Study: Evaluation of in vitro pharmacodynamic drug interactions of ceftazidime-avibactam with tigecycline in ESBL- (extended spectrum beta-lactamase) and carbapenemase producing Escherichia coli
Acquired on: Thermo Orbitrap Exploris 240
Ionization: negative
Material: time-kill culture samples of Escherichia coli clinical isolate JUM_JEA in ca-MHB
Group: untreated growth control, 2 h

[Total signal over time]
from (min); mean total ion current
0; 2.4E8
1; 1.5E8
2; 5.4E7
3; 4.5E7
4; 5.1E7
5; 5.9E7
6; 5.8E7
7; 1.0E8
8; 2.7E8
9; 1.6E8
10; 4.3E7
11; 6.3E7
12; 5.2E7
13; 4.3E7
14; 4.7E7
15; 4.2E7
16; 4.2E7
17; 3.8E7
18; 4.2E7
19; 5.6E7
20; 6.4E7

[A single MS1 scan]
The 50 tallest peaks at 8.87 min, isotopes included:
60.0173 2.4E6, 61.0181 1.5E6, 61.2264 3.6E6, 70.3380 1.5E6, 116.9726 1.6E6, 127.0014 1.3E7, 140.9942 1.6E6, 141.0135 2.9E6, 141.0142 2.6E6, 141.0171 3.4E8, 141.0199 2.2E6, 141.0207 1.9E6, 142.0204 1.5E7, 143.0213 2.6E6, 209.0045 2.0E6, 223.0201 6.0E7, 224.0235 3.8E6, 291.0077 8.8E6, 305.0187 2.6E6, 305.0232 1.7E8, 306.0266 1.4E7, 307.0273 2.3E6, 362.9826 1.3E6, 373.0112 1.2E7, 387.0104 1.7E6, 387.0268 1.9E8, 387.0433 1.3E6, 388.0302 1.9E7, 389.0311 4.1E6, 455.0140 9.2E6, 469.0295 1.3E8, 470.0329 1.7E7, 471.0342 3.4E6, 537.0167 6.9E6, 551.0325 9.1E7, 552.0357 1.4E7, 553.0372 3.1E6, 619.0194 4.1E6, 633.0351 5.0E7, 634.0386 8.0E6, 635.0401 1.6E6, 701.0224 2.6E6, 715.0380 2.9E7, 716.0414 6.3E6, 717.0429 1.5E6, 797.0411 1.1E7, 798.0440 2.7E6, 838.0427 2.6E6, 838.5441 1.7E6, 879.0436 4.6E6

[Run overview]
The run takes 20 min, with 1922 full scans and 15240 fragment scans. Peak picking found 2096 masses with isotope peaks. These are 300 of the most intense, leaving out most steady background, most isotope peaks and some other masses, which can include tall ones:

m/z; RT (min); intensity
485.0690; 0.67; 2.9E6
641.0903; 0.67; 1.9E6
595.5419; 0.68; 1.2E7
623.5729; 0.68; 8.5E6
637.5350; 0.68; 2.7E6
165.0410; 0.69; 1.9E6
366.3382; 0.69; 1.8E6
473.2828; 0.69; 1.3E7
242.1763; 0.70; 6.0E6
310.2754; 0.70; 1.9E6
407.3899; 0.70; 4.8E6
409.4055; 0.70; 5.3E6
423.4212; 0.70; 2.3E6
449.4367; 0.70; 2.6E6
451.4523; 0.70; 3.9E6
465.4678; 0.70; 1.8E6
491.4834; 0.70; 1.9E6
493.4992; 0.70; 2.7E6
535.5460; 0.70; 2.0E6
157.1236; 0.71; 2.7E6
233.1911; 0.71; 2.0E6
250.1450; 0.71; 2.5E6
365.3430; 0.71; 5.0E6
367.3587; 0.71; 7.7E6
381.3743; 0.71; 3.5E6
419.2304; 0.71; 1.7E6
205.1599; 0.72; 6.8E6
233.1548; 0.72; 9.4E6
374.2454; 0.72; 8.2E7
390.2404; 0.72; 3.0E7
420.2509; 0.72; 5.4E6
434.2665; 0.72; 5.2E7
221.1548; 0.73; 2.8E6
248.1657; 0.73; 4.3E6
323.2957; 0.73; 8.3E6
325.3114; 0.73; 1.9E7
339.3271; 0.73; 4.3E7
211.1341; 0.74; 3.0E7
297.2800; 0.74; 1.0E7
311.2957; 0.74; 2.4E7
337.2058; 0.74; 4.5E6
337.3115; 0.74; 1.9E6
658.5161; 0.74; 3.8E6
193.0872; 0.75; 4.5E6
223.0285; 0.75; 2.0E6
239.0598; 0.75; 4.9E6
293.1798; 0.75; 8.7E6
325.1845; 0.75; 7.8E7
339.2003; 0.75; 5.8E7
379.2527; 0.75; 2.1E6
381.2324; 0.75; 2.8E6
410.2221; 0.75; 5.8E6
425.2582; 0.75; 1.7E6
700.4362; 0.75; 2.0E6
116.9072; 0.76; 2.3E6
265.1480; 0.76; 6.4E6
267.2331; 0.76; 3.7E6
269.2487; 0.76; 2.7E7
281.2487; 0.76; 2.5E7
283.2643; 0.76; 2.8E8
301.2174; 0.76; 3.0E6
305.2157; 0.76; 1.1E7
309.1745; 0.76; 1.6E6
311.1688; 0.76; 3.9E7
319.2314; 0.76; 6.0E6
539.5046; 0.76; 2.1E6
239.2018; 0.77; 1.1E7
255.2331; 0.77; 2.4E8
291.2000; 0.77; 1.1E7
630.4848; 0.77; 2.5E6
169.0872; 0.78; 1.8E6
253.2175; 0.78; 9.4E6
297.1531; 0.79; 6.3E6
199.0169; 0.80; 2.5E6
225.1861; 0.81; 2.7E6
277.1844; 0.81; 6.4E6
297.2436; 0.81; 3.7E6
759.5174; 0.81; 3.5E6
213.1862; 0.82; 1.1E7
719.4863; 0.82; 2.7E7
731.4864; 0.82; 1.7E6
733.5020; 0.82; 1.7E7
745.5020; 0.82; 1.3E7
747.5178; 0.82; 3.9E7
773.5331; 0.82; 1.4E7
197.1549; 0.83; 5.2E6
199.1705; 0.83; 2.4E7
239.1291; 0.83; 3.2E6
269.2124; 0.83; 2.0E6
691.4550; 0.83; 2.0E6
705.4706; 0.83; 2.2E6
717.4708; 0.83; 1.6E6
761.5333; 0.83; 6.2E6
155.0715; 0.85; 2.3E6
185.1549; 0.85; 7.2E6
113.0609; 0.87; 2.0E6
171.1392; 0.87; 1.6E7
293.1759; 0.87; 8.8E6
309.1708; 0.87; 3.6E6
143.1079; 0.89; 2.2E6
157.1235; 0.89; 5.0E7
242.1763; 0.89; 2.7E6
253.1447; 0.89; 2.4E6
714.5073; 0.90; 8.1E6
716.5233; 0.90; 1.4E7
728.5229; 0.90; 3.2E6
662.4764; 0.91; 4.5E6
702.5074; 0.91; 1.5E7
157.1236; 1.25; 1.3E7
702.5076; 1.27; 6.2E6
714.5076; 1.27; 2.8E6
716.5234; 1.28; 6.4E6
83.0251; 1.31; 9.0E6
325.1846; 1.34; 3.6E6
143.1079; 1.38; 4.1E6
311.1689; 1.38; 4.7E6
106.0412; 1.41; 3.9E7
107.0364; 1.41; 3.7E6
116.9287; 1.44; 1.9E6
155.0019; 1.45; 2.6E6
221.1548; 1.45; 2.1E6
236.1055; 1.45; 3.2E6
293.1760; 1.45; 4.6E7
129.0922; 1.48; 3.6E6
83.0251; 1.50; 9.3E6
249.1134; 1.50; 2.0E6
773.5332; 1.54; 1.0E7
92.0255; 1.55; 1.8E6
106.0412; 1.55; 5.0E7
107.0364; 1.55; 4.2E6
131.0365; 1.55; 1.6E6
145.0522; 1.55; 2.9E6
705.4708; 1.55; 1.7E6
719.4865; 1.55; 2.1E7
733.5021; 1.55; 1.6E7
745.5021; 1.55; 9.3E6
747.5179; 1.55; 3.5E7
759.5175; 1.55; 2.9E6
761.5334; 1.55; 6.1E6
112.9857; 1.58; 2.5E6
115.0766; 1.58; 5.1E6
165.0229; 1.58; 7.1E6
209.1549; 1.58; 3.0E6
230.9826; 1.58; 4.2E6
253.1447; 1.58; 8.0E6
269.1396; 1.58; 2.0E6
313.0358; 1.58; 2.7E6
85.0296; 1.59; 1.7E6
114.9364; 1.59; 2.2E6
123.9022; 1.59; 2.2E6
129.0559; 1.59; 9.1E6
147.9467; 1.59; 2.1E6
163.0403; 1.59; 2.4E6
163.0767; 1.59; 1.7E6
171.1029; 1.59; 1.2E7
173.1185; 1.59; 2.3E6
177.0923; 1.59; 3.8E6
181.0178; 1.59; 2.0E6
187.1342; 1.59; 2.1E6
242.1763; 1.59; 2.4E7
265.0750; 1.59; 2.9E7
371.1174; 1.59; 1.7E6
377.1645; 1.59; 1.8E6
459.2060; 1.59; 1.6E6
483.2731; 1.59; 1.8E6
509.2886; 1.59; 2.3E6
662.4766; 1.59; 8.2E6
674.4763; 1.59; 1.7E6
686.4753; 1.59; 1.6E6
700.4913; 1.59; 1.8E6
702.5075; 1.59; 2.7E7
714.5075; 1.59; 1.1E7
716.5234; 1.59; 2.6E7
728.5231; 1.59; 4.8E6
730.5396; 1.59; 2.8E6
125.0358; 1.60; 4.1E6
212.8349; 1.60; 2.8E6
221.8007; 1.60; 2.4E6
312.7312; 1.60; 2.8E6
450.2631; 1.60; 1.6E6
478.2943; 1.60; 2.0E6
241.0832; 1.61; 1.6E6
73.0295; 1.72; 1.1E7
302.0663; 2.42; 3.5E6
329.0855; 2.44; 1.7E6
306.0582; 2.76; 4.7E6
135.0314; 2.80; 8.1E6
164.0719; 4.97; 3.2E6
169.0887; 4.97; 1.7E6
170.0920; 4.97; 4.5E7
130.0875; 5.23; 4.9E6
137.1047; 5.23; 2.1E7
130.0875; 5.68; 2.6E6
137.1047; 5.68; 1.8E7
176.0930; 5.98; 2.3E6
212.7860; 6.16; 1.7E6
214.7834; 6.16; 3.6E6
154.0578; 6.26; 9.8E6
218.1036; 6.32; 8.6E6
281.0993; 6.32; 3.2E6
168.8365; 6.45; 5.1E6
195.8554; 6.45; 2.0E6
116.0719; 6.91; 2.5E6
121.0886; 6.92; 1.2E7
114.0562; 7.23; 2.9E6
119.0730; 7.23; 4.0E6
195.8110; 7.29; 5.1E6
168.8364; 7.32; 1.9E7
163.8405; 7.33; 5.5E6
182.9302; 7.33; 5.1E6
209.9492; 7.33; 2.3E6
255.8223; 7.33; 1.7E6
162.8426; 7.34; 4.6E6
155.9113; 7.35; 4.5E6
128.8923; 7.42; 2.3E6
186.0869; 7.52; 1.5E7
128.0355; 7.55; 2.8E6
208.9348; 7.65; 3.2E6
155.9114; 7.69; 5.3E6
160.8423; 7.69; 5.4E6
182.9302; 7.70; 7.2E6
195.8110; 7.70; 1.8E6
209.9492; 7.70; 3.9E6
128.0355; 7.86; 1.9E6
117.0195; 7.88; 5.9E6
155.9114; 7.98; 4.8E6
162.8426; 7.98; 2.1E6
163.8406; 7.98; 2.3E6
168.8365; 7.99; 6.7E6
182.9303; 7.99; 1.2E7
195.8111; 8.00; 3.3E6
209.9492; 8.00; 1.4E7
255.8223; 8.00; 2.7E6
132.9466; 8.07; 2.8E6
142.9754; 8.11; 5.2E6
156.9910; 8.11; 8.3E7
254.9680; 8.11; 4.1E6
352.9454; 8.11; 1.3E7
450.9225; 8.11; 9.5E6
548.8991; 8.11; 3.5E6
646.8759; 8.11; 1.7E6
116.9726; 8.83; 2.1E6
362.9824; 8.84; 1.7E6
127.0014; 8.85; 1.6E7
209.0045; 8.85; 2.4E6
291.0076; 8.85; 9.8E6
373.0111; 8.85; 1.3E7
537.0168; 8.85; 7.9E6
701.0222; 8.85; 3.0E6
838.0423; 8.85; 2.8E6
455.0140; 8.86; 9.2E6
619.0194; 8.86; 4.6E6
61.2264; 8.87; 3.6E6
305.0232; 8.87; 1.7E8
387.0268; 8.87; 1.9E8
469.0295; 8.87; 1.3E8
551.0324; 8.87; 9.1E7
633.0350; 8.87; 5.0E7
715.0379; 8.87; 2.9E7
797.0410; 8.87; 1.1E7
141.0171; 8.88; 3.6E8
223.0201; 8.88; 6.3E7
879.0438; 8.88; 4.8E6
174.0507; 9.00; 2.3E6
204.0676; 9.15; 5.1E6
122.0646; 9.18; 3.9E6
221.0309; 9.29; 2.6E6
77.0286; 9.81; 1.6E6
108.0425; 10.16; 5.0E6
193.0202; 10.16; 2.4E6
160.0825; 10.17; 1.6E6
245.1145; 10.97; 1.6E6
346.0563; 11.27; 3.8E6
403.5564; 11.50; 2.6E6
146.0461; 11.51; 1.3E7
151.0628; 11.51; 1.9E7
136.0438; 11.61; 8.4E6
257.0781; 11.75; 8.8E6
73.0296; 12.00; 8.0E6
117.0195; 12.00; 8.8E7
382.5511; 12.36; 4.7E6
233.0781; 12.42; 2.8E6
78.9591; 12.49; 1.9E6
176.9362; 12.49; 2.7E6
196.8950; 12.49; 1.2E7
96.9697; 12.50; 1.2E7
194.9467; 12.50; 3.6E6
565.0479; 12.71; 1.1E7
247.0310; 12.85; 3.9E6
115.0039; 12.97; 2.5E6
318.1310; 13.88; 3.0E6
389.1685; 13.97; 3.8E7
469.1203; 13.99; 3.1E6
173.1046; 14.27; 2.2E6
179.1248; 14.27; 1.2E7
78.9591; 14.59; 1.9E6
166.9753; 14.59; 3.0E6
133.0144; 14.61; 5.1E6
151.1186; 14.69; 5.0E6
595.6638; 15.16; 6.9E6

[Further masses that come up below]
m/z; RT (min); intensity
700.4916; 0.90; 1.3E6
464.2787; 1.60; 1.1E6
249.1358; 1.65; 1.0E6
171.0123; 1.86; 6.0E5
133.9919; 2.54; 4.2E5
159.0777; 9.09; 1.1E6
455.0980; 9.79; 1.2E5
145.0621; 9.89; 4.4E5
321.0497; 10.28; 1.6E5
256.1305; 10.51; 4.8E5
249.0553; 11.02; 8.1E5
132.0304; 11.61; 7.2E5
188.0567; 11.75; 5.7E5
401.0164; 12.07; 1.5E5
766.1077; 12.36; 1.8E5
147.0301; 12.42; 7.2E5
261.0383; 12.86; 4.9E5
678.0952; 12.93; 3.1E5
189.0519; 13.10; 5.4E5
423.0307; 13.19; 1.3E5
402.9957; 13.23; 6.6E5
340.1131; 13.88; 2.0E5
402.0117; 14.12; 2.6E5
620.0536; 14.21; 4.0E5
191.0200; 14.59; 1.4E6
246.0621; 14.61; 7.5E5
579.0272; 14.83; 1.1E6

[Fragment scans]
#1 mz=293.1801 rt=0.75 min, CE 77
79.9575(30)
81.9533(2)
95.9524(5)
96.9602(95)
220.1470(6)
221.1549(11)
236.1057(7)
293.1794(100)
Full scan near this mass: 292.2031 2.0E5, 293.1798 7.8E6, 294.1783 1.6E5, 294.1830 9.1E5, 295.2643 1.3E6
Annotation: [M-H]- of C14H30O4S; a weak lead is Myristyl sulfate, CCCCCCCCCCCCCCOS(=O)(=O)O or something close to it.
Fragment ions:
  96.9602 HO4S-
  221.1549 C14H21O2-
  293.1794 precursor

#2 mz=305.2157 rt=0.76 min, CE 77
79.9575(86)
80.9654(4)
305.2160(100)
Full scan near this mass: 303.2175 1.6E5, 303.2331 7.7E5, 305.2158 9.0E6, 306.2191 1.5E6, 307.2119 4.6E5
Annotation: [M-H]- of C16H34O3S; probably 1-Hexadecanesulfonic acid, CCCCCCCCCCCCCCCCS(=O)(=O)O or a near isomer.
Fragment ions:
  80.9654 HO3S-
  305.2160 precursor

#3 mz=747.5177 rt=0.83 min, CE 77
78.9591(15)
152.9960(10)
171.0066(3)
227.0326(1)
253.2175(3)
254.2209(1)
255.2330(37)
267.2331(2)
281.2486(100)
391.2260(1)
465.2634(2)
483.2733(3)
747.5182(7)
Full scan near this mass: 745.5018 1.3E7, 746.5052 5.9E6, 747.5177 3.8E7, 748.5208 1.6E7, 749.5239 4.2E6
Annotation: The fragments point to phosphatidylglycerol (or its isomer BMP): PG 16:0_18:1, C40H77O10P, [M-H]-.
Fragment ions:
  78.9591 O3P-
  152.9960 C3H6O5P-
  255.2330 C16H31O2-
  281.2486 C18H33O2-
  747.5182 precursor

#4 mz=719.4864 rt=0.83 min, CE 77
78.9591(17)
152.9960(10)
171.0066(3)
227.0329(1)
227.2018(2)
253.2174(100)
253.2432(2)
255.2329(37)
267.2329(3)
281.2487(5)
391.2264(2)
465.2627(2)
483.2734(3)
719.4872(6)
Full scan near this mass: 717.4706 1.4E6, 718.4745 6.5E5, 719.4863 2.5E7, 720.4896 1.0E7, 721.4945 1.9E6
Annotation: phosphatidylglycerol (or its isomer BMP); PG 16:0_16:1; C38H73O10P; [M-H]-.
Fragment ions:
  78.9591 O3P-
  152.9960 C3H6O5P-
  253.2174 C16H29O2-
  255.2329 C16H31O2-
  281.2487 C18H33O2-
  719.4872 precursor

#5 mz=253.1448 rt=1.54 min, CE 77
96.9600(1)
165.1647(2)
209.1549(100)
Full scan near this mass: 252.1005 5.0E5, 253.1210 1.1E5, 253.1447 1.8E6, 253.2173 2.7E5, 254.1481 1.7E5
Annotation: [M-H]- of C14H22O4, probably C=C1C(=O)OC(CCCCCCCC)C1C(=O)O.
Fragment ions:
  209.1549 C13H21O2- loss of CO2
Ranked candidates for C14H22O4 [M-H]-:
  C=C1C(=O)OC(CCCCCCCC)C1C(=O)O: 85%
  something else: 15%

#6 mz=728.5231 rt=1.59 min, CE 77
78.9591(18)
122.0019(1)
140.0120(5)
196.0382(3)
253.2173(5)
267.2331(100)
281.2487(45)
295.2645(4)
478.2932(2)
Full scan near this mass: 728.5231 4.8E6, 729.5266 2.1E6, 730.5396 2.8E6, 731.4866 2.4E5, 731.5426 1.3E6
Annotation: The fragments point to phosphatidylethanolamine: PE 17:1_18:1, C40H76NO8P, [M-H]-.
Fragment ions:
  78.9591 O3P-
  140.0120 C2H7NO4P-
  253.2173 C16H29O2-
  267.2331 C17H31O2-
  281.2487 C18H33O2-
  295.2645 C19H35O2-

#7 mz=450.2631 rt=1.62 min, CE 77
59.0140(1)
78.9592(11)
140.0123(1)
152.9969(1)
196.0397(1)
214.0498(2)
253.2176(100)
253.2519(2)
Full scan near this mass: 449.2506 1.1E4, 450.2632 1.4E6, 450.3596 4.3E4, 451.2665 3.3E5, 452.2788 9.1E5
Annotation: LPE 16:1, C21H42NO7P, [M-H]-; lysophosphatidylethanolamine by its class-specific fragments.
Fragment ions:
  78.9592 O3P-
  253.2176 C16H29O2-

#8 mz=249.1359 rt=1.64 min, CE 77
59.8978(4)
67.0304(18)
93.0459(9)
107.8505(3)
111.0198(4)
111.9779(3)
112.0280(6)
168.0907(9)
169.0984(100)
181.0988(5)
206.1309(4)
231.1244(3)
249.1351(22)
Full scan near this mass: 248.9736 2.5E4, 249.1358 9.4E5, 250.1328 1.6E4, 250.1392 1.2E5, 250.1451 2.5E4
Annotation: [M-H]- of C12H18N4O2; a weak lead is Cyclo(histidyl-leucyl), CC(C)CC1NC(=O)C(Cc2cnc[nH]2)NC1=O or something close to it.
Fragment ions:
  67.0304 C3H3N2-
  93.0459 C5H5N2-
  111.0198 C4H3N2O2-
  169.0984 C8H13N2O2- loss of C4H4N2
  181.0988 C9H13N2O2- loss of C3H4N2
  249.1351 precursor

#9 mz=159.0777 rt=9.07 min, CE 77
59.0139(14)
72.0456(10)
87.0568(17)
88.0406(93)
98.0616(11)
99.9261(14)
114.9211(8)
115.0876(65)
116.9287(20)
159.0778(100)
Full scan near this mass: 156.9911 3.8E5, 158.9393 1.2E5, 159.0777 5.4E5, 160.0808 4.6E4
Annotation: [M-H]- of alanyl-L-alanine (C6H12N2O3); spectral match. CC(N)C(=O)NC(C)C(=O)O.
Fragment ions:
  72.0456 C3H6NO- loss of C3H5NO2
  87.0568 C3H7N2O- loss of C3H4O2
  88.0406 C3H6NO2- loss of C3H5NO
  98.0616 C5H8NO- loss of CH3NO2
  115.0876 C5H11N2O- loss of CO2
  159.0778 precursor

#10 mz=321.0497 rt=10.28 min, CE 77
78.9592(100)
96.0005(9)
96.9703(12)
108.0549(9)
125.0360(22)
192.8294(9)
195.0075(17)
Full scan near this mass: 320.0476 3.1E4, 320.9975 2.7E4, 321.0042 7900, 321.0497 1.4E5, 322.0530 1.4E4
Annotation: [M-H]- of C10H15N2O8P; best candidate, uncertain: Thymidine 5'-monophosphate, Cc1cn(C2CC(O)C(COP(=O)(O)O)O2)c(=O)nc1O.
Fragment ions:
  78.9592 O3P-
  96.9703 H2O4P-
  125.0360 C5H5N2O2-
  195.0075 C5H8O6P-
Ranked candidates for C10H15N2O8P [M-H]-:
  Thymidine 5'-monophosphate, Cc1cn(C2CC(O)C(COP(=O)(O)O)O2)c(=O)nc1O: 64%
  something else: 36%

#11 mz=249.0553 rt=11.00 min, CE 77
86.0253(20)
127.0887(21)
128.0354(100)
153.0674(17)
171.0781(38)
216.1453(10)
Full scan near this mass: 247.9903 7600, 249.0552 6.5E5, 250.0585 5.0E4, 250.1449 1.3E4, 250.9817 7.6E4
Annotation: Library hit: gamma-Glutamylcysteine; C8H14N2O5S; [M-H]-; N(=C(O)CCC(N)C(=O)O)C(CS)C(=O)O.
Fragment ions:
  86.0253 C3H4NO2-
  127.0887 C6H11N2O-
  128.0354 C5H6NO3-
  153.0674 C7H9N2O2- loss of CH4O3S
  171.0781 C7H11N2O3- loss of CH2O2S

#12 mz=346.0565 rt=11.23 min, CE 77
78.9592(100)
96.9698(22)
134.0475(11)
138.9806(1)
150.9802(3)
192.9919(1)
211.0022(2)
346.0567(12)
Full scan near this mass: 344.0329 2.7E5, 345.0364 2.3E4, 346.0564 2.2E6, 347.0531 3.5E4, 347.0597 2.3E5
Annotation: Level 2: adenosine 5'-monophosphate | C10H14N5O7P | [M-H]- | Nc1ncnc2c1ncn2C1OC(COP(=O)(O)O)C(O)C1O Could also be 3'-AMP (Nc1ncnc2c1ncn2C1OC(CO)C(OP(=O)(O)O)C1O).
Fragment ions:
  78.9592 O3P-
  96.9698 H2O4P-
  134.0475 C5H4N5-
  138.9806 C2H4O5P-
  150.9802 C3H4O5P-
  346.0567 precursor

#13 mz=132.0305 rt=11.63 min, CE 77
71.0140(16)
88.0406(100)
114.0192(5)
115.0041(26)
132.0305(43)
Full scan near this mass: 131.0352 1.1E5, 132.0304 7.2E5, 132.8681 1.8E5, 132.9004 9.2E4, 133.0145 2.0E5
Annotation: Aspartic acid, NC(CC(=O)O)C(=O)O; C4H7NO4, [M-H]-. No standard was run.
Fragment ions:
  71.0140 C3H3O2- loss of CH3NO2
  88.0406 C3H6NO2- loss of CO2
  114.0192 C4H4NO3- loss of H2O
  115.0041 C4H3O4- loss of NH3
  132.0305 precursor
Ranked candidates for C4H7NO4 [M-H]-:
  Aspartic acid, NC(CC(=O)O)C(=O)O: 97%
  something else: 3%

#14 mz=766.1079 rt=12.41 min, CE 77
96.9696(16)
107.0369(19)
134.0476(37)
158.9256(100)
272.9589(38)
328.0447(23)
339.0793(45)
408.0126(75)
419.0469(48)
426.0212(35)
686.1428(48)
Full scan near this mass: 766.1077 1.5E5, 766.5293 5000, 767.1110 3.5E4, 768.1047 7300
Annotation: [M-H]- of C21H36N7O16P3S, probably Coenzyme a, CC(C)(COP(=O)(O)OP(=O)(O)OCC1OC(n2cnc3c(N)ncnc32)C(O)C1OP(=O)(O)O)C(O)C(=O)NCCC(=O)NCCS.
Fragment ions:
  96.9696 H2O4P- dihydrogen phosphate
  107.0369 C4H3N4-
  134.0476 C5H4N5- deprotonated adenine
  686.1428 C21H34N7O13P2S- loss of HPO3
Ranked candidates for C21H36N7O16P3S [M-H]-:
  Coenzyme a, CC(C)(COP(=O)(O)OP(=O)(O)OCC1OC(n2cnc3c(N)ncnc32)C(O)C1OP(=O)(O)O)C(O)C(=O)NCCC(=O)NCCS: 75%
  something else: 25%

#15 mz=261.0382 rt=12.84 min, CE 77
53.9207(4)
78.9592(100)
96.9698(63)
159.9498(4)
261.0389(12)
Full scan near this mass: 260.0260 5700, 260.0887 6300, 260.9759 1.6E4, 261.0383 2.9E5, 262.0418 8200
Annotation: [M-H]- of C6H15O9P, probably Sorbitol-6-phosphate, O=P(O)(O)OCC(O)C(O)C(O)C(O)CO.
Fragment ions:
  78.9592 O3P- metaphosphate
  96.9698 H2O4P- dihydrogen phosphate
  261.0389 precursor
Ranked candidates for C6H15O9P [M-H]-:
  Sorbitol-6-phosphate, O=P(O)(O)OCC(O)C(O)C(O)C(O)CO: 79%
  something else: 21%

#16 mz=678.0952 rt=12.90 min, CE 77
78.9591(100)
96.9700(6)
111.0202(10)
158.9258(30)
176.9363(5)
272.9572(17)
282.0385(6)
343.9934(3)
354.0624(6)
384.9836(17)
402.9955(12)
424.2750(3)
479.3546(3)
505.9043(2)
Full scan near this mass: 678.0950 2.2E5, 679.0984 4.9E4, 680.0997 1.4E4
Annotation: [M-H]- of C20H31N3O19P2, probably UDP-N-acetylmuramic acid, CC(=O)NC1C(OP(=O)(O)OP(=O)(O)OCC2OC(n3ccc(=O)[nH]c3=O)C(O)C2O)OC(CO)C(O)C1OC(C)C(=O)O.
Fragment ions:
  78.9591 O3P- metaphosphate
  96.9700 H2O4P- dihydrogen phosphate
  111.0202 C4H3N2O2- from *n1ccc(=O)[nH]c1=O
  272.9572 C5H7O9P2-
  282.0385 C8H13NO8P-
Ranked candidates for C20H31N3O19P2 [M-H]-:
  UDP-N-acetylmuramic acid, CC(=O)NC1C(OP(=O)(O)OP(=O)(O)OCC2OC(n3ccc(=O)[nH]c3=O)C(O)C2O)OC(CO)C(O)C1OC(C)C(=O)O: 71%
  CC(=O)NC1C(OP(=O)(O)OP(=O)(O)OCC2OC(n3ccc(=O)[nH]c3=O)C(O)C2O)OC(CO)C(O)C1OC(=O)CCO: 7%
  something else: 22%

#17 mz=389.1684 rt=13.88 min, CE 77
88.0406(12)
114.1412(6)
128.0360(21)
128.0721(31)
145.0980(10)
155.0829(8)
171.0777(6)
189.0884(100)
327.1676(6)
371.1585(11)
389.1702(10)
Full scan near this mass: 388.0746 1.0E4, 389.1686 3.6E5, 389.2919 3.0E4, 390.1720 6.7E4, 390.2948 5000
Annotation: [M-H]- of C15H26N4O8; probably alanyl-gamma-glutamyl-meso-diaminopimelic acid, CC(N)C(=O)NC(CCC(=O)NC(CCCC(N)C(=O)O)C(=O)O)C(=O)O or a near isomer.
Fragment ions:
  88.0406 C3H6NO2-
  128.0360 C5H6NO3-
  128.0721 C6H10NO2-
  145.0980 C6H13N2O2-
  155.0829 C7H11N2O2-
  171.0777 C7H11N2O3-
  189.0884 C7H13N2O4-
  327.1676 C14H23N4O5- loss of CH2O3
  371.1585 C15H23N4O7- loss of H2O
  389.1702 precursor

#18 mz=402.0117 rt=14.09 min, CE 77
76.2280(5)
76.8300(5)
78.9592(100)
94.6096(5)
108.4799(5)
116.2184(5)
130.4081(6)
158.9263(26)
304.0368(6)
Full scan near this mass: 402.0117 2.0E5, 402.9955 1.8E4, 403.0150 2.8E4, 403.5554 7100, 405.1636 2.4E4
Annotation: [M-H]- of C9H15N3O11P2, probably Cytidine 5'-diphosphate, N=c1ccn(C2OC(COP(=O)(O)OP(=O)(O)O)C(O)C2O)c(O)n1.
Fragment ions:
  78.9592 O3P- metaphosphate
Ranked candidates for C9H15N3O11P2 [M-H]-:
  Cytidine 5'-diphosphate, N=c1ccn(C2OC(COP(=O)(O)OP(=O)(O)O)C(O)C2O)c(O)n1: 90%
  something else: 10%

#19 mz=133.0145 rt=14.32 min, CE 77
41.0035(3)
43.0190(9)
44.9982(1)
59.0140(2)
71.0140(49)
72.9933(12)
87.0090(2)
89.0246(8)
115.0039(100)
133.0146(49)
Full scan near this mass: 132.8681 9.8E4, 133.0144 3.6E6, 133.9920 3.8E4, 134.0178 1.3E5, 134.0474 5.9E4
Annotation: Level 2: Malic acid | C4H6O5 | [M-H]- | C(=O)(O)CC(O)C(=O)O.
Fragment ions:
  41.0035 C2HO- loss of C2H4O4
  43.0190 C2H3O- loss of C2H2O4
  44.9982 CHO2- loss of C3H4O3
  59.0140 C2H3O2- acetate or sugar cross-ring ion
  71.0140 C3H3O2- loss of CH2O3
  72.9933 C2HO3- loss of C2H4O2
  87.0090 C3H3O3- loss of CH2O2
  89.0246 C3H5O3- loss of CO2
  115.0039 C4H3O4- loss of H2O
  133.0146 precursor

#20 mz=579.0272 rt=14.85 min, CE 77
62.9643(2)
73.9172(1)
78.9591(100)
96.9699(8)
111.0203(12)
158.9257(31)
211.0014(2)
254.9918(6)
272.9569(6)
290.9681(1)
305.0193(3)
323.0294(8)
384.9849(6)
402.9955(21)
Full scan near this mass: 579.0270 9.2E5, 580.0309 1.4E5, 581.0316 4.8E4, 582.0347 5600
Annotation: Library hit: Uridine 5'-diphosphoglucuronic acid; C15H22N2O18P2; [M-H]-; O=C(O)C1OC(OP(=O)(O)OP(=O)(O)OCC2OC(n3ccc(O)nc3=O)C(O)C2O)C(O)C(O)C1O. No standard was run, so an isomer is possible.
Fragment ions:
  78.9591 O3P-
  96.9699 H2O4P-
  111.0203 C4H3N2O2-
  211.0014 C5H8O7P-
  254.9918 C6H8O9P-
  272.9569 C5H7O9P2-
  290.9681 C5H9O10P2-
  402.9955 C9H13N2O12P2-

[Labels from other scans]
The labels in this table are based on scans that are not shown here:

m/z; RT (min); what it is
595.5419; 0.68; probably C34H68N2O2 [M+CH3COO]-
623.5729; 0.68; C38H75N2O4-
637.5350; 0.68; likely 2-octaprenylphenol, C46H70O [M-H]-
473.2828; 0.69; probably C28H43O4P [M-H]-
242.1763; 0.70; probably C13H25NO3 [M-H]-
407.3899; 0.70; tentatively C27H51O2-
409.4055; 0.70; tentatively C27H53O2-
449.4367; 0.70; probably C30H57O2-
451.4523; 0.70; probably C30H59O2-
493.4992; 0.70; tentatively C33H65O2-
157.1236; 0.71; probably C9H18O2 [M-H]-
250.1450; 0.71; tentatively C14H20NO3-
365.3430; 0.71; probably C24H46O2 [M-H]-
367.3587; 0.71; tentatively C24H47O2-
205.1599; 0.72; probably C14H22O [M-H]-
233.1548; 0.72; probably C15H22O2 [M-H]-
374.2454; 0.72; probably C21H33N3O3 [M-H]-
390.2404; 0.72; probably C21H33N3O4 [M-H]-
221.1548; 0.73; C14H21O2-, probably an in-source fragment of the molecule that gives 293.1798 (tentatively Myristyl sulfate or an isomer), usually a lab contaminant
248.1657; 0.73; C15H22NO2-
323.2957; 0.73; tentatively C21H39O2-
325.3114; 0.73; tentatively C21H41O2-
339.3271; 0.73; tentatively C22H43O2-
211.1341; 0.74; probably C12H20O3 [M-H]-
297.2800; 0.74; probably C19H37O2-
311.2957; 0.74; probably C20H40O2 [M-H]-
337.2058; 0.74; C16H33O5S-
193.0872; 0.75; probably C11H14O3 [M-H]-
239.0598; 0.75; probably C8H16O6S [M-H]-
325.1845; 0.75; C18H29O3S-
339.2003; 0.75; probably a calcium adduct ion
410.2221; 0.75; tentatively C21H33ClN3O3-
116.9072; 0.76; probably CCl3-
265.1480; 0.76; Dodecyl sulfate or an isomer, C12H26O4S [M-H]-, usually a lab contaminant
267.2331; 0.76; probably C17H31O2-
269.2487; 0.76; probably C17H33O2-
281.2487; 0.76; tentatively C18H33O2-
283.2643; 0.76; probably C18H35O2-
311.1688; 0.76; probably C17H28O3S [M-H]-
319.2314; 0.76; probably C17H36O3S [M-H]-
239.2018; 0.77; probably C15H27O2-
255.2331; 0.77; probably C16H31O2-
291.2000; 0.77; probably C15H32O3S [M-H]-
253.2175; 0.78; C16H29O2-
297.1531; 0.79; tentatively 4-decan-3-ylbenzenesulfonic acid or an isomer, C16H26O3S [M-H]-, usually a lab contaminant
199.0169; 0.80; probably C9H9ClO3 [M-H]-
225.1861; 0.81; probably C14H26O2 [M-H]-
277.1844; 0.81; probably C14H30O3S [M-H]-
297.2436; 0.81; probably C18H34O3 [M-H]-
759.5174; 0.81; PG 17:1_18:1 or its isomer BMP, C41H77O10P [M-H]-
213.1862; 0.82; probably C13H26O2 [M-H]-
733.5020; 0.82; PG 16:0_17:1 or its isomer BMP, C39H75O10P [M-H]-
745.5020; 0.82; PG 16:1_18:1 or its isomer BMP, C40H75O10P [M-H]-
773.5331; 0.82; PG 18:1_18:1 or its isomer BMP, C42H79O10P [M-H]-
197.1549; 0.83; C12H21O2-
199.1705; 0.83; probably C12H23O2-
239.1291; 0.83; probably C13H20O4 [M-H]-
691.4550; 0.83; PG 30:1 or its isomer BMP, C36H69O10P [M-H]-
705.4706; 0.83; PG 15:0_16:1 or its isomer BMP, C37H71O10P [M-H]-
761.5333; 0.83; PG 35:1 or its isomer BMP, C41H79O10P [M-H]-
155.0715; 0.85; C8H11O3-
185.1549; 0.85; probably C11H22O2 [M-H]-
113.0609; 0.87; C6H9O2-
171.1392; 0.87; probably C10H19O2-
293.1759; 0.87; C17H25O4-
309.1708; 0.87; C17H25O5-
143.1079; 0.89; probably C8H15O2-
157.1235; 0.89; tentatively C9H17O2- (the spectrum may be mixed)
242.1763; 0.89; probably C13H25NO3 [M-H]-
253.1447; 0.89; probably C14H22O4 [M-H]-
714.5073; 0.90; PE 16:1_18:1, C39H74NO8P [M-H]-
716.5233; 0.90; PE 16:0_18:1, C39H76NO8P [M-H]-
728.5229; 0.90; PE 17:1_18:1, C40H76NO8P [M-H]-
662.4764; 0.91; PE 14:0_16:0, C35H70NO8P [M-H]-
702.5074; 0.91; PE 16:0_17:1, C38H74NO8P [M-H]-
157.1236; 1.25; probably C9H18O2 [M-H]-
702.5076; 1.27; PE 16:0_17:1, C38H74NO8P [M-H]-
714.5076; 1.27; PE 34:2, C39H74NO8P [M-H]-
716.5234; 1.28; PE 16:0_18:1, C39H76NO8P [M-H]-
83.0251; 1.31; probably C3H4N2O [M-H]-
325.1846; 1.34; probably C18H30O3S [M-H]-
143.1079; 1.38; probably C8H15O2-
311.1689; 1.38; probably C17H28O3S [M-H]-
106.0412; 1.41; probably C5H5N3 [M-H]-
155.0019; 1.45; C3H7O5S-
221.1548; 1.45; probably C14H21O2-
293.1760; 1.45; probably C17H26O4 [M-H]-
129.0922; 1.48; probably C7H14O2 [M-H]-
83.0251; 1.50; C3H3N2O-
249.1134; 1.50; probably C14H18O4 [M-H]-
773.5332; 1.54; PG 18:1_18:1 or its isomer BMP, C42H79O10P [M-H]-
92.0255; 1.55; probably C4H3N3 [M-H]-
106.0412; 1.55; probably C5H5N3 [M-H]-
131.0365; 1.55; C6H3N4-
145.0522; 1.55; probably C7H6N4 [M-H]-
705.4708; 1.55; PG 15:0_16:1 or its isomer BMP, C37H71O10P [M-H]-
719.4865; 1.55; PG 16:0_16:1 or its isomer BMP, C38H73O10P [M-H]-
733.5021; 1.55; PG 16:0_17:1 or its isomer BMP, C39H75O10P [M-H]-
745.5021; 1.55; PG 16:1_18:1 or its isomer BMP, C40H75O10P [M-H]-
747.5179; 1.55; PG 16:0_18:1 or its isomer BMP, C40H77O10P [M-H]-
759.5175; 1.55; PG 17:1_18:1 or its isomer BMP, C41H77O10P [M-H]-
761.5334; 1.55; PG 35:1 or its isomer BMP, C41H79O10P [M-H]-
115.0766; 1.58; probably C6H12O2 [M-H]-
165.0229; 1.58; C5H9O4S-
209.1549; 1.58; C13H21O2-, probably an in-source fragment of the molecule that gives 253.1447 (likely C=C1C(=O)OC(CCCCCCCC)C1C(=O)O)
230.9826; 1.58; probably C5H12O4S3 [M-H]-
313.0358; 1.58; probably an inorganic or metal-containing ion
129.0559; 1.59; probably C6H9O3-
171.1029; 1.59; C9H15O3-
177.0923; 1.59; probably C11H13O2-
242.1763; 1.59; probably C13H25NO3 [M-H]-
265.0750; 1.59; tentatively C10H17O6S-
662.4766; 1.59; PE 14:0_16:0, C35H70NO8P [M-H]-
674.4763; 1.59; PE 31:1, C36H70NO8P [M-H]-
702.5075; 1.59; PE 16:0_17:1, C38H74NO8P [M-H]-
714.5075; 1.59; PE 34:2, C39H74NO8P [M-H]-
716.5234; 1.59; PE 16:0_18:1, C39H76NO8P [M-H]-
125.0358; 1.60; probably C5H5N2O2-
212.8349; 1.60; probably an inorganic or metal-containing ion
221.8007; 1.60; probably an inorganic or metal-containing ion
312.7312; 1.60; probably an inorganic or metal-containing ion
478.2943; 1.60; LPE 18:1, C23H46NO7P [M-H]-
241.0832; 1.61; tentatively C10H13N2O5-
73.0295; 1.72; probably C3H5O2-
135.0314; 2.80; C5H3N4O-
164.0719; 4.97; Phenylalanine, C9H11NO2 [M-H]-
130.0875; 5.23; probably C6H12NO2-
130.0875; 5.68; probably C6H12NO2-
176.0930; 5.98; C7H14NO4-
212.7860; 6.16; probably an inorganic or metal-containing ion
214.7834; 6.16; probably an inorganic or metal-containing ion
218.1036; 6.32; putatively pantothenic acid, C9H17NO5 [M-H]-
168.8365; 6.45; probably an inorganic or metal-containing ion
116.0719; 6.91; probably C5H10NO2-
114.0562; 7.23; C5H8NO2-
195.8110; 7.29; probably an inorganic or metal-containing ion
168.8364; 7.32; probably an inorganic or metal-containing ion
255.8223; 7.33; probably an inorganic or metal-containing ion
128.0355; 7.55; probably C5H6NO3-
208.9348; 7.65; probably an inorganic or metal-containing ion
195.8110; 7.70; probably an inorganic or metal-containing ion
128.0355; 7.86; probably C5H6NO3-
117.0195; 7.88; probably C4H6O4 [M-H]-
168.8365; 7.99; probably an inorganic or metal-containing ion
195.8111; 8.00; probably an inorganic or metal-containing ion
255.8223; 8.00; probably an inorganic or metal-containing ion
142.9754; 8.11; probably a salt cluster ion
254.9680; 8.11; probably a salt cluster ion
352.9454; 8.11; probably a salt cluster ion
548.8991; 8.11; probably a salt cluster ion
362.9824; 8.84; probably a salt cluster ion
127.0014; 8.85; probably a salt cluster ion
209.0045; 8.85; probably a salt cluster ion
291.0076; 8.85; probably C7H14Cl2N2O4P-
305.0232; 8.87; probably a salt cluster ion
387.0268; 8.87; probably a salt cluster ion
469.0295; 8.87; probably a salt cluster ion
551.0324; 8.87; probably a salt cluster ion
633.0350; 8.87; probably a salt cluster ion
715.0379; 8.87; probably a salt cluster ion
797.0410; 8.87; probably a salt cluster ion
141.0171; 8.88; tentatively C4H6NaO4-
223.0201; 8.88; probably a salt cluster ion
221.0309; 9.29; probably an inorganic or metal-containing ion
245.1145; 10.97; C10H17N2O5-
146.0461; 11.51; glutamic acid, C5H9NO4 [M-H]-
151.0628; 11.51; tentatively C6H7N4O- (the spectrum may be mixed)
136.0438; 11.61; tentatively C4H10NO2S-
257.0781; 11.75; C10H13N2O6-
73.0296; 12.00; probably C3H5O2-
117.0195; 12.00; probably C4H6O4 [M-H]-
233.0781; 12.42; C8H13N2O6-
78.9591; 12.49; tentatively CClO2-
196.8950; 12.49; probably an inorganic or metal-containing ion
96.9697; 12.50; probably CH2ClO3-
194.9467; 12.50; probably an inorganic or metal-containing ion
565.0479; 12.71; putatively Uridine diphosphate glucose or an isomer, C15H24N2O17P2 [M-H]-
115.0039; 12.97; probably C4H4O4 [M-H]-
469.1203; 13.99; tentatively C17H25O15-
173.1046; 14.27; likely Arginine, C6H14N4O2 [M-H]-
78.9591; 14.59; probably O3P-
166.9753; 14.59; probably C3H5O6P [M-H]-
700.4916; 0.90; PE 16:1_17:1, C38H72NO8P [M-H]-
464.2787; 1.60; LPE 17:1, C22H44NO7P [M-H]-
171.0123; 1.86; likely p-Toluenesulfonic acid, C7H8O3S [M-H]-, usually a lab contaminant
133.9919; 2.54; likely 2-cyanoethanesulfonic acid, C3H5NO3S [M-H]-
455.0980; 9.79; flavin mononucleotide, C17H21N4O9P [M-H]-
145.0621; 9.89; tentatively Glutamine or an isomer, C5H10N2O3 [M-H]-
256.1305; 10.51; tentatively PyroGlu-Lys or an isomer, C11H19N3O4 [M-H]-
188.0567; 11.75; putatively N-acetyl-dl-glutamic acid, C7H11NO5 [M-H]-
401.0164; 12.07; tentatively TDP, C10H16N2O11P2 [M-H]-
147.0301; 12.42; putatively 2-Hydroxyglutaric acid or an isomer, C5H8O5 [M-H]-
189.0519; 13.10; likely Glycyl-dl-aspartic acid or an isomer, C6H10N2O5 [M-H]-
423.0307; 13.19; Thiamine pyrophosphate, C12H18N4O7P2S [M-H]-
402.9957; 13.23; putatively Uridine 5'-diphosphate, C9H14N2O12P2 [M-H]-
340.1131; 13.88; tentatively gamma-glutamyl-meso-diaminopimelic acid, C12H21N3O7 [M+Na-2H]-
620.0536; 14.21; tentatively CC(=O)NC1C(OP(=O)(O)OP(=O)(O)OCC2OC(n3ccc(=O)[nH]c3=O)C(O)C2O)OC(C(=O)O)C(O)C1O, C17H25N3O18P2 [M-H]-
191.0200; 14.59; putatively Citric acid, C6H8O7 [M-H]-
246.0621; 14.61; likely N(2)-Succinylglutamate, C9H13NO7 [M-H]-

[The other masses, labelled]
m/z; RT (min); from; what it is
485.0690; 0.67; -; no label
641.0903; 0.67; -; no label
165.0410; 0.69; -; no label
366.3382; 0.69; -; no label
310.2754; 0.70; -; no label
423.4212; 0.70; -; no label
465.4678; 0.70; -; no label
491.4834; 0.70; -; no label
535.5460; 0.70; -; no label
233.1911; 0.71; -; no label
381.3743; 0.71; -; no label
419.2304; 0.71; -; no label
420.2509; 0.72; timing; probably [M+HCOO]- of the molecule that gives 374.2454 (C21H33N3O3)
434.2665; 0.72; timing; probably [M+CH3COO]- of the molecule that gives 374.2454 (C21H33N3O3)
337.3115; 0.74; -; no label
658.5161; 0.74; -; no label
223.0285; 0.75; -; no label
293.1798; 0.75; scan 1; tentatively Myristyl sulfate or an isomer, C14H30O4S [M-H]-, usually a lab contaminant
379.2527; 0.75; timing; probably [M+CH3COO]- of the molecule that gives 319.2314 (C17H36O3S)
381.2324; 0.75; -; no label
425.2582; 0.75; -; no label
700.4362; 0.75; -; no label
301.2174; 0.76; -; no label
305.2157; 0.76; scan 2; likely 1-Hexadecanesulfonic acid or an isomer, C16H34O3S [M-H]-, usually a lab contaminant
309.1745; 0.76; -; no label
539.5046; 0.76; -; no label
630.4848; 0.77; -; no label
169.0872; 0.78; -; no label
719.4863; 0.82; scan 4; PG 16:0_16:1 or its isomer BMP, C38H73O10P [M-H]-
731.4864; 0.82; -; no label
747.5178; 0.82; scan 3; PG 16:0_18:1 or its isomer BMP, C40H77O10P [M-H]-
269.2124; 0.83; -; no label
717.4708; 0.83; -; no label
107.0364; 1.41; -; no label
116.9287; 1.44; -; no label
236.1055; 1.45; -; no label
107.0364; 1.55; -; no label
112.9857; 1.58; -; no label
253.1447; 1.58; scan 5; likely C=C1C(=O)OC(CCCCCCCC)C1C(=O)O, C14H22O4 [M-H]-
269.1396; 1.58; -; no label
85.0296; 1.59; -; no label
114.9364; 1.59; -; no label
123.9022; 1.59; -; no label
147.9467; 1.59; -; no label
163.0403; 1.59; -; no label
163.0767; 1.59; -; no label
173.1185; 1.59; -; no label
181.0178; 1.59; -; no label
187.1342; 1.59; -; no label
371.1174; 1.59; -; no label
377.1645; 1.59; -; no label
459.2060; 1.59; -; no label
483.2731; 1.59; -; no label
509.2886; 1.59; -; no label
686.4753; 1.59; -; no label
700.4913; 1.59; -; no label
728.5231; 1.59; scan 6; PE 17:1_18:1, C40H76NO8P [M-H]-
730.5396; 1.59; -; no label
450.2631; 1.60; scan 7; LPE 16:1, C21H42NO7P [M-H]-
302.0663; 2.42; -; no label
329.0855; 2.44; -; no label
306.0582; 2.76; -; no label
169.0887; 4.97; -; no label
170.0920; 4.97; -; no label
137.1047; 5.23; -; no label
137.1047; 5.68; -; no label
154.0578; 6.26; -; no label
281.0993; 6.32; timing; probably [M+NO3]- of the molecule that gives 218.1036 (putatively pantothenic acid)
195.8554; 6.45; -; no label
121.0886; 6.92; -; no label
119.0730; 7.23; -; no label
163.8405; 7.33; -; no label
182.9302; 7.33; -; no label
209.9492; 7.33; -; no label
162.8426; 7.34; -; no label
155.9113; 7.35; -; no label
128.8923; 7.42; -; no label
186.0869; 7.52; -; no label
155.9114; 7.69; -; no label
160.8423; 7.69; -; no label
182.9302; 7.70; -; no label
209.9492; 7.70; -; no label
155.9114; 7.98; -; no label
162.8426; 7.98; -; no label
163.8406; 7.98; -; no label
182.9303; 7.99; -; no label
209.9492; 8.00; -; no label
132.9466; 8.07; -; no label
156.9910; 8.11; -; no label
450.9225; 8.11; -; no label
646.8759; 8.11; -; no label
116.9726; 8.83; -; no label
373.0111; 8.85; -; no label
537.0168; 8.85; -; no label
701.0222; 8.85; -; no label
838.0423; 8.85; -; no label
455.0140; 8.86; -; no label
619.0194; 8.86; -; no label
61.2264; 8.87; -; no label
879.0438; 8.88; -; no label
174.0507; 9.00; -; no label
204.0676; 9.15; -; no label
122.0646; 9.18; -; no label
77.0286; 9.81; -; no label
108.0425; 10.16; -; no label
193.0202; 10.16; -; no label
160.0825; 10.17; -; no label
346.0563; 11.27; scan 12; putatively adenosine 5'-monophosphate or an isomer, C10H14N5O7P [M-H]-
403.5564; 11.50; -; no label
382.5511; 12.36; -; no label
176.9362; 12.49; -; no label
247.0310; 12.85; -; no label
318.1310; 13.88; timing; probably [M-H]- of the molecule that gives 340.1131 (tentatively gamma-glutamyl-meso-diaminopimelic acid)
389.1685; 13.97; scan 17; likely alanyl-gamma-glutamyl-meso-diaminopimelic acid or an isomer, C15H26N4O8 [M-H]-
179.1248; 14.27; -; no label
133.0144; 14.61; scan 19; putatively Malic acid, C4H6O5 [M-H]-
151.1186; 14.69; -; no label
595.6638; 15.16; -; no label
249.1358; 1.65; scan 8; tentatively Cyclo(histidyl-leucyl) or an isomer, C12H18N4O2 [M-H]-
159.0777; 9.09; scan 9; putatively alanyl-L-alanine, C6H12N2O3 [M-H]-
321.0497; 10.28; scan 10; tentatively Thymidine 5'-monophosphate, C10H15N2O8P [M-H]-
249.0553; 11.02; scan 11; putatively gamma-Glutamylcysteine, C8H14N2O5S [M-H]-
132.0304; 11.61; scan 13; Aspartic acid, C4H7NO4 [M-H]-
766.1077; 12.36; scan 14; likely Coenzyme a, C21H36N7O16P3S [M-H]-
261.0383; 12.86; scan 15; likely Sorbitol-6-phosphate, C6H15O9P [M-H]-
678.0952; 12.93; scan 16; likely UDP-N-acetylmuramic acid, C20H31N3O19P2 [M-H]-
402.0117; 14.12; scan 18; likely Cytidine 5'-diphosphate, C9H15N3O11P2 [M-H]-
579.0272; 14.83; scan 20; putatively Uridine 5'-diphosphoglucuronic acid or an isomer, C15H22N2O18P2 [M-H]-

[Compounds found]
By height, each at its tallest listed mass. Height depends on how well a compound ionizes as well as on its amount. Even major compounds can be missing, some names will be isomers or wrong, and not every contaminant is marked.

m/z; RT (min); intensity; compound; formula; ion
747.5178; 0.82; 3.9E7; PG 16:0_18:1 or its isomer BMP; C40H77O10P; [M-H]-
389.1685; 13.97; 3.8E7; likely alanyl-gamma-glutamyl-meso-diaminopimelic acid or an isomer; C15H26N4O8; [M-H]-
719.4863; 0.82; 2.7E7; PG 16:0_16:1 or its isomer BMP; C38H73O10P; [M-H]-
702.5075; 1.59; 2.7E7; PE 16:0_17:1; C38H74NO8P; [M-H]-
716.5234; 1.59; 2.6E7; PE 16:0_18:1; C39H76NO8P; [M-H]-
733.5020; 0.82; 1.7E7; PG 16:0_17:1 or its isomer BMP; C39H75O10P; [M-H]-
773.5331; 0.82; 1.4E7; PG 18:1_18:1 or its isomer BMP; C42H79O10P; [M-H]-
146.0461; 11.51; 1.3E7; glutamic acid; C5H9NO4; [M-H]-
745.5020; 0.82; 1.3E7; PG 16:1_18:1 or its isomer BMP; C40H75O10P; [M-H]-
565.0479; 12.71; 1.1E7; putatively Uridine diphosphate glucose or an isomer; C15H24N2O17P2; [M-H]-
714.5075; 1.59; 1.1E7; PE 34:2; C39H74NO8P; [M-H]-
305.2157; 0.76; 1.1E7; likely 1-Hexadecanesulfonic acid or an isomer, usually a lab contaminant; C16H34O3S; [M-H]-
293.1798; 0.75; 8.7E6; tentatively Myristyl sulfate or an isomer, usually a lab contaminant; C14H30O4S; [M-H]-
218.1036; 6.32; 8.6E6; putatively pantothenic acid; C9H17NO5; [M-H]-
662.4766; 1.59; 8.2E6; PE 14:0_16:0; C35H70NO8P; [M-H]-
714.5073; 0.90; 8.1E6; PE 16:1_18:1; C39H74NO8P; [M-H]-
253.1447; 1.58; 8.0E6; likely C=C1C(=O)OC(CCCCCCCC)C1C(=O)O; C14H22O4; [M-H]-
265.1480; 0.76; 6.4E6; Dodecyl sulfate or an isomer, usually a lab contaminant; C12H26O4S; [M-H]-
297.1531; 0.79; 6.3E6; tentatively 4-decan-3-ylbenzenesulfonic acid or an isomer, usually a lab contaminant; C16H26O3S; [M-H]-
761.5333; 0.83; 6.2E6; PG 35:1 or its isomer BMP; C41H79O10P; [M-H]-
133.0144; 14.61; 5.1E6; putatively Malic acid; C4H6O5; [M-H]-
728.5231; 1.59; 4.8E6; PE 17:1_18:1; C40H76NO8P; [M-H]-
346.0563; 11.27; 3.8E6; putatively adenosine 5'-monophosphate or an isomer; C10H14N5O7P; [M-H]-
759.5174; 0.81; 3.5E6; PG 17:1_18:1 or its isomer BMP; C41H77O10P; [M-H]-
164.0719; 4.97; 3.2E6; Phenylalanine; C9H11NO2; [M-H]-
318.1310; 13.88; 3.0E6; tentatively gamma-glutamyl-meso-diaminopimelic acid; C12H21N3O7; probably [M-H]-
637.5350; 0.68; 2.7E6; likely 2-octaprenylphenol; C46H70O; [M-H]-
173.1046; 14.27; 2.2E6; likely Arginine; C6H14N4O2; [M-H]-
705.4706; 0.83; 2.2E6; PG 15:0_16:1 or its isomer BMP; C37H71O10P; [M-H]-
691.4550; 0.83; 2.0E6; PG 30:1 or its isomer BMP; C36H69O10P; [M-H]-
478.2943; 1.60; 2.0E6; LPE 18:1; C23H46NO7P; [M-H]-
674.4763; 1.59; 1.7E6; PE 31:1; C36H70NO8P; [M-H]-
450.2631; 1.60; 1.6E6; LPE 16:1; C21H42NO7P; [M-H]-
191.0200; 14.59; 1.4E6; putatively Citric acid; C6H8O7; [M-H]-
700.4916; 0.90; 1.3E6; PE 16:1_17:1; C38H72NO8P; [M-H]-
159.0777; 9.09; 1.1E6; putatively alanyl-L-alanine; C6H12N2O3; [M-H]-
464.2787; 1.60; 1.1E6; LPE 17:1; C22H44NO7P; [M-H]-
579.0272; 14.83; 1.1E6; putatively Uridine 5'-diphosphoglucuronic acid or an isomer; C15H22N2O18P2; [M-H]-
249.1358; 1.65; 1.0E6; tentatively Cyclo(histidyl-leucyl) or an isomer; C12H18N4O2; [M-H]-
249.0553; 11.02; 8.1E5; putatively gamma-Glutamylcysteine; C8H14N2O5S; [M-H]-
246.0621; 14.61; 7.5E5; likely N(2)-Succinylglutamate; C9H13NO7; [M-H]-
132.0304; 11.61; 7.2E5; Aspartic acid; C4H7NO4; [M-H]-
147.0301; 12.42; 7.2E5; putatively 2-Hydroxyglutaric acid or an isomer; C5H8O5; [M-H]-
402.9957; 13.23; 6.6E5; putatively Uridine 5'-diphosphate; C9H14N2O12P2; [M-H]-
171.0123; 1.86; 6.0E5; likely p-Toluenesulfonic acid, usually a lab contaminant; C7H8O3S; [M-H]-
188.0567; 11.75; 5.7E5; putatively N-acetyl-dl-glutamic acid; C7H11NO5; [M-H]-
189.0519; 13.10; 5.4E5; likely Glycyl-dl-aspartic acid or an isomer; C6H10N2O5; [M-H]-
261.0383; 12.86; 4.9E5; likely Sorbitol-6-phosphate; C6H15O9P; [M-H]-
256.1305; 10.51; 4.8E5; tentatively PyroGlu-Lys or an isomer; C11H19N3O4; [M-H]-
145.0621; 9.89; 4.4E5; tentatively Glutamine or an isomer; C5H10N2O3; [M-H]-
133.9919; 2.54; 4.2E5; likely 2-cyanoethanesulfonic acid; C3H5NO3S; [M-H]-
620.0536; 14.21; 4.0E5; tentatively CC(=O)NC1C(OP(=O)(O)OP(=O)(O)OCC2OC(n3ccc(=O)[nH]c3=O)C(O)C2O)OC(C(=O)O)C(O)C1O; C17H25N3O18P2; [M-H]-
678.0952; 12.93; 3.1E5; likely UDP-N-acetylmuramic acid; C20H31N3O19P2; [M-H]-
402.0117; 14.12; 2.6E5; likely Cytidine 5'-diphosphate; C9H15N3O11P2; [M-H]-
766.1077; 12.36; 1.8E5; likely Coenzyme a; C21H36N7O16P3S; [M-H]-
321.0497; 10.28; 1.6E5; tentatively Thymidine 5'-monophosphate; C10H15N2O8P; [M-H]-
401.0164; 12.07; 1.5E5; tentatively TDP; C10H16N2O11P2; [M-H]-
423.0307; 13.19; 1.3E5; Thiamine pyrophosphate; C12H18N4O7P2S; [M-H]-
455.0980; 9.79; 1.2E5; flavin mononucleotide; C17H21N4O9P; [M-H]-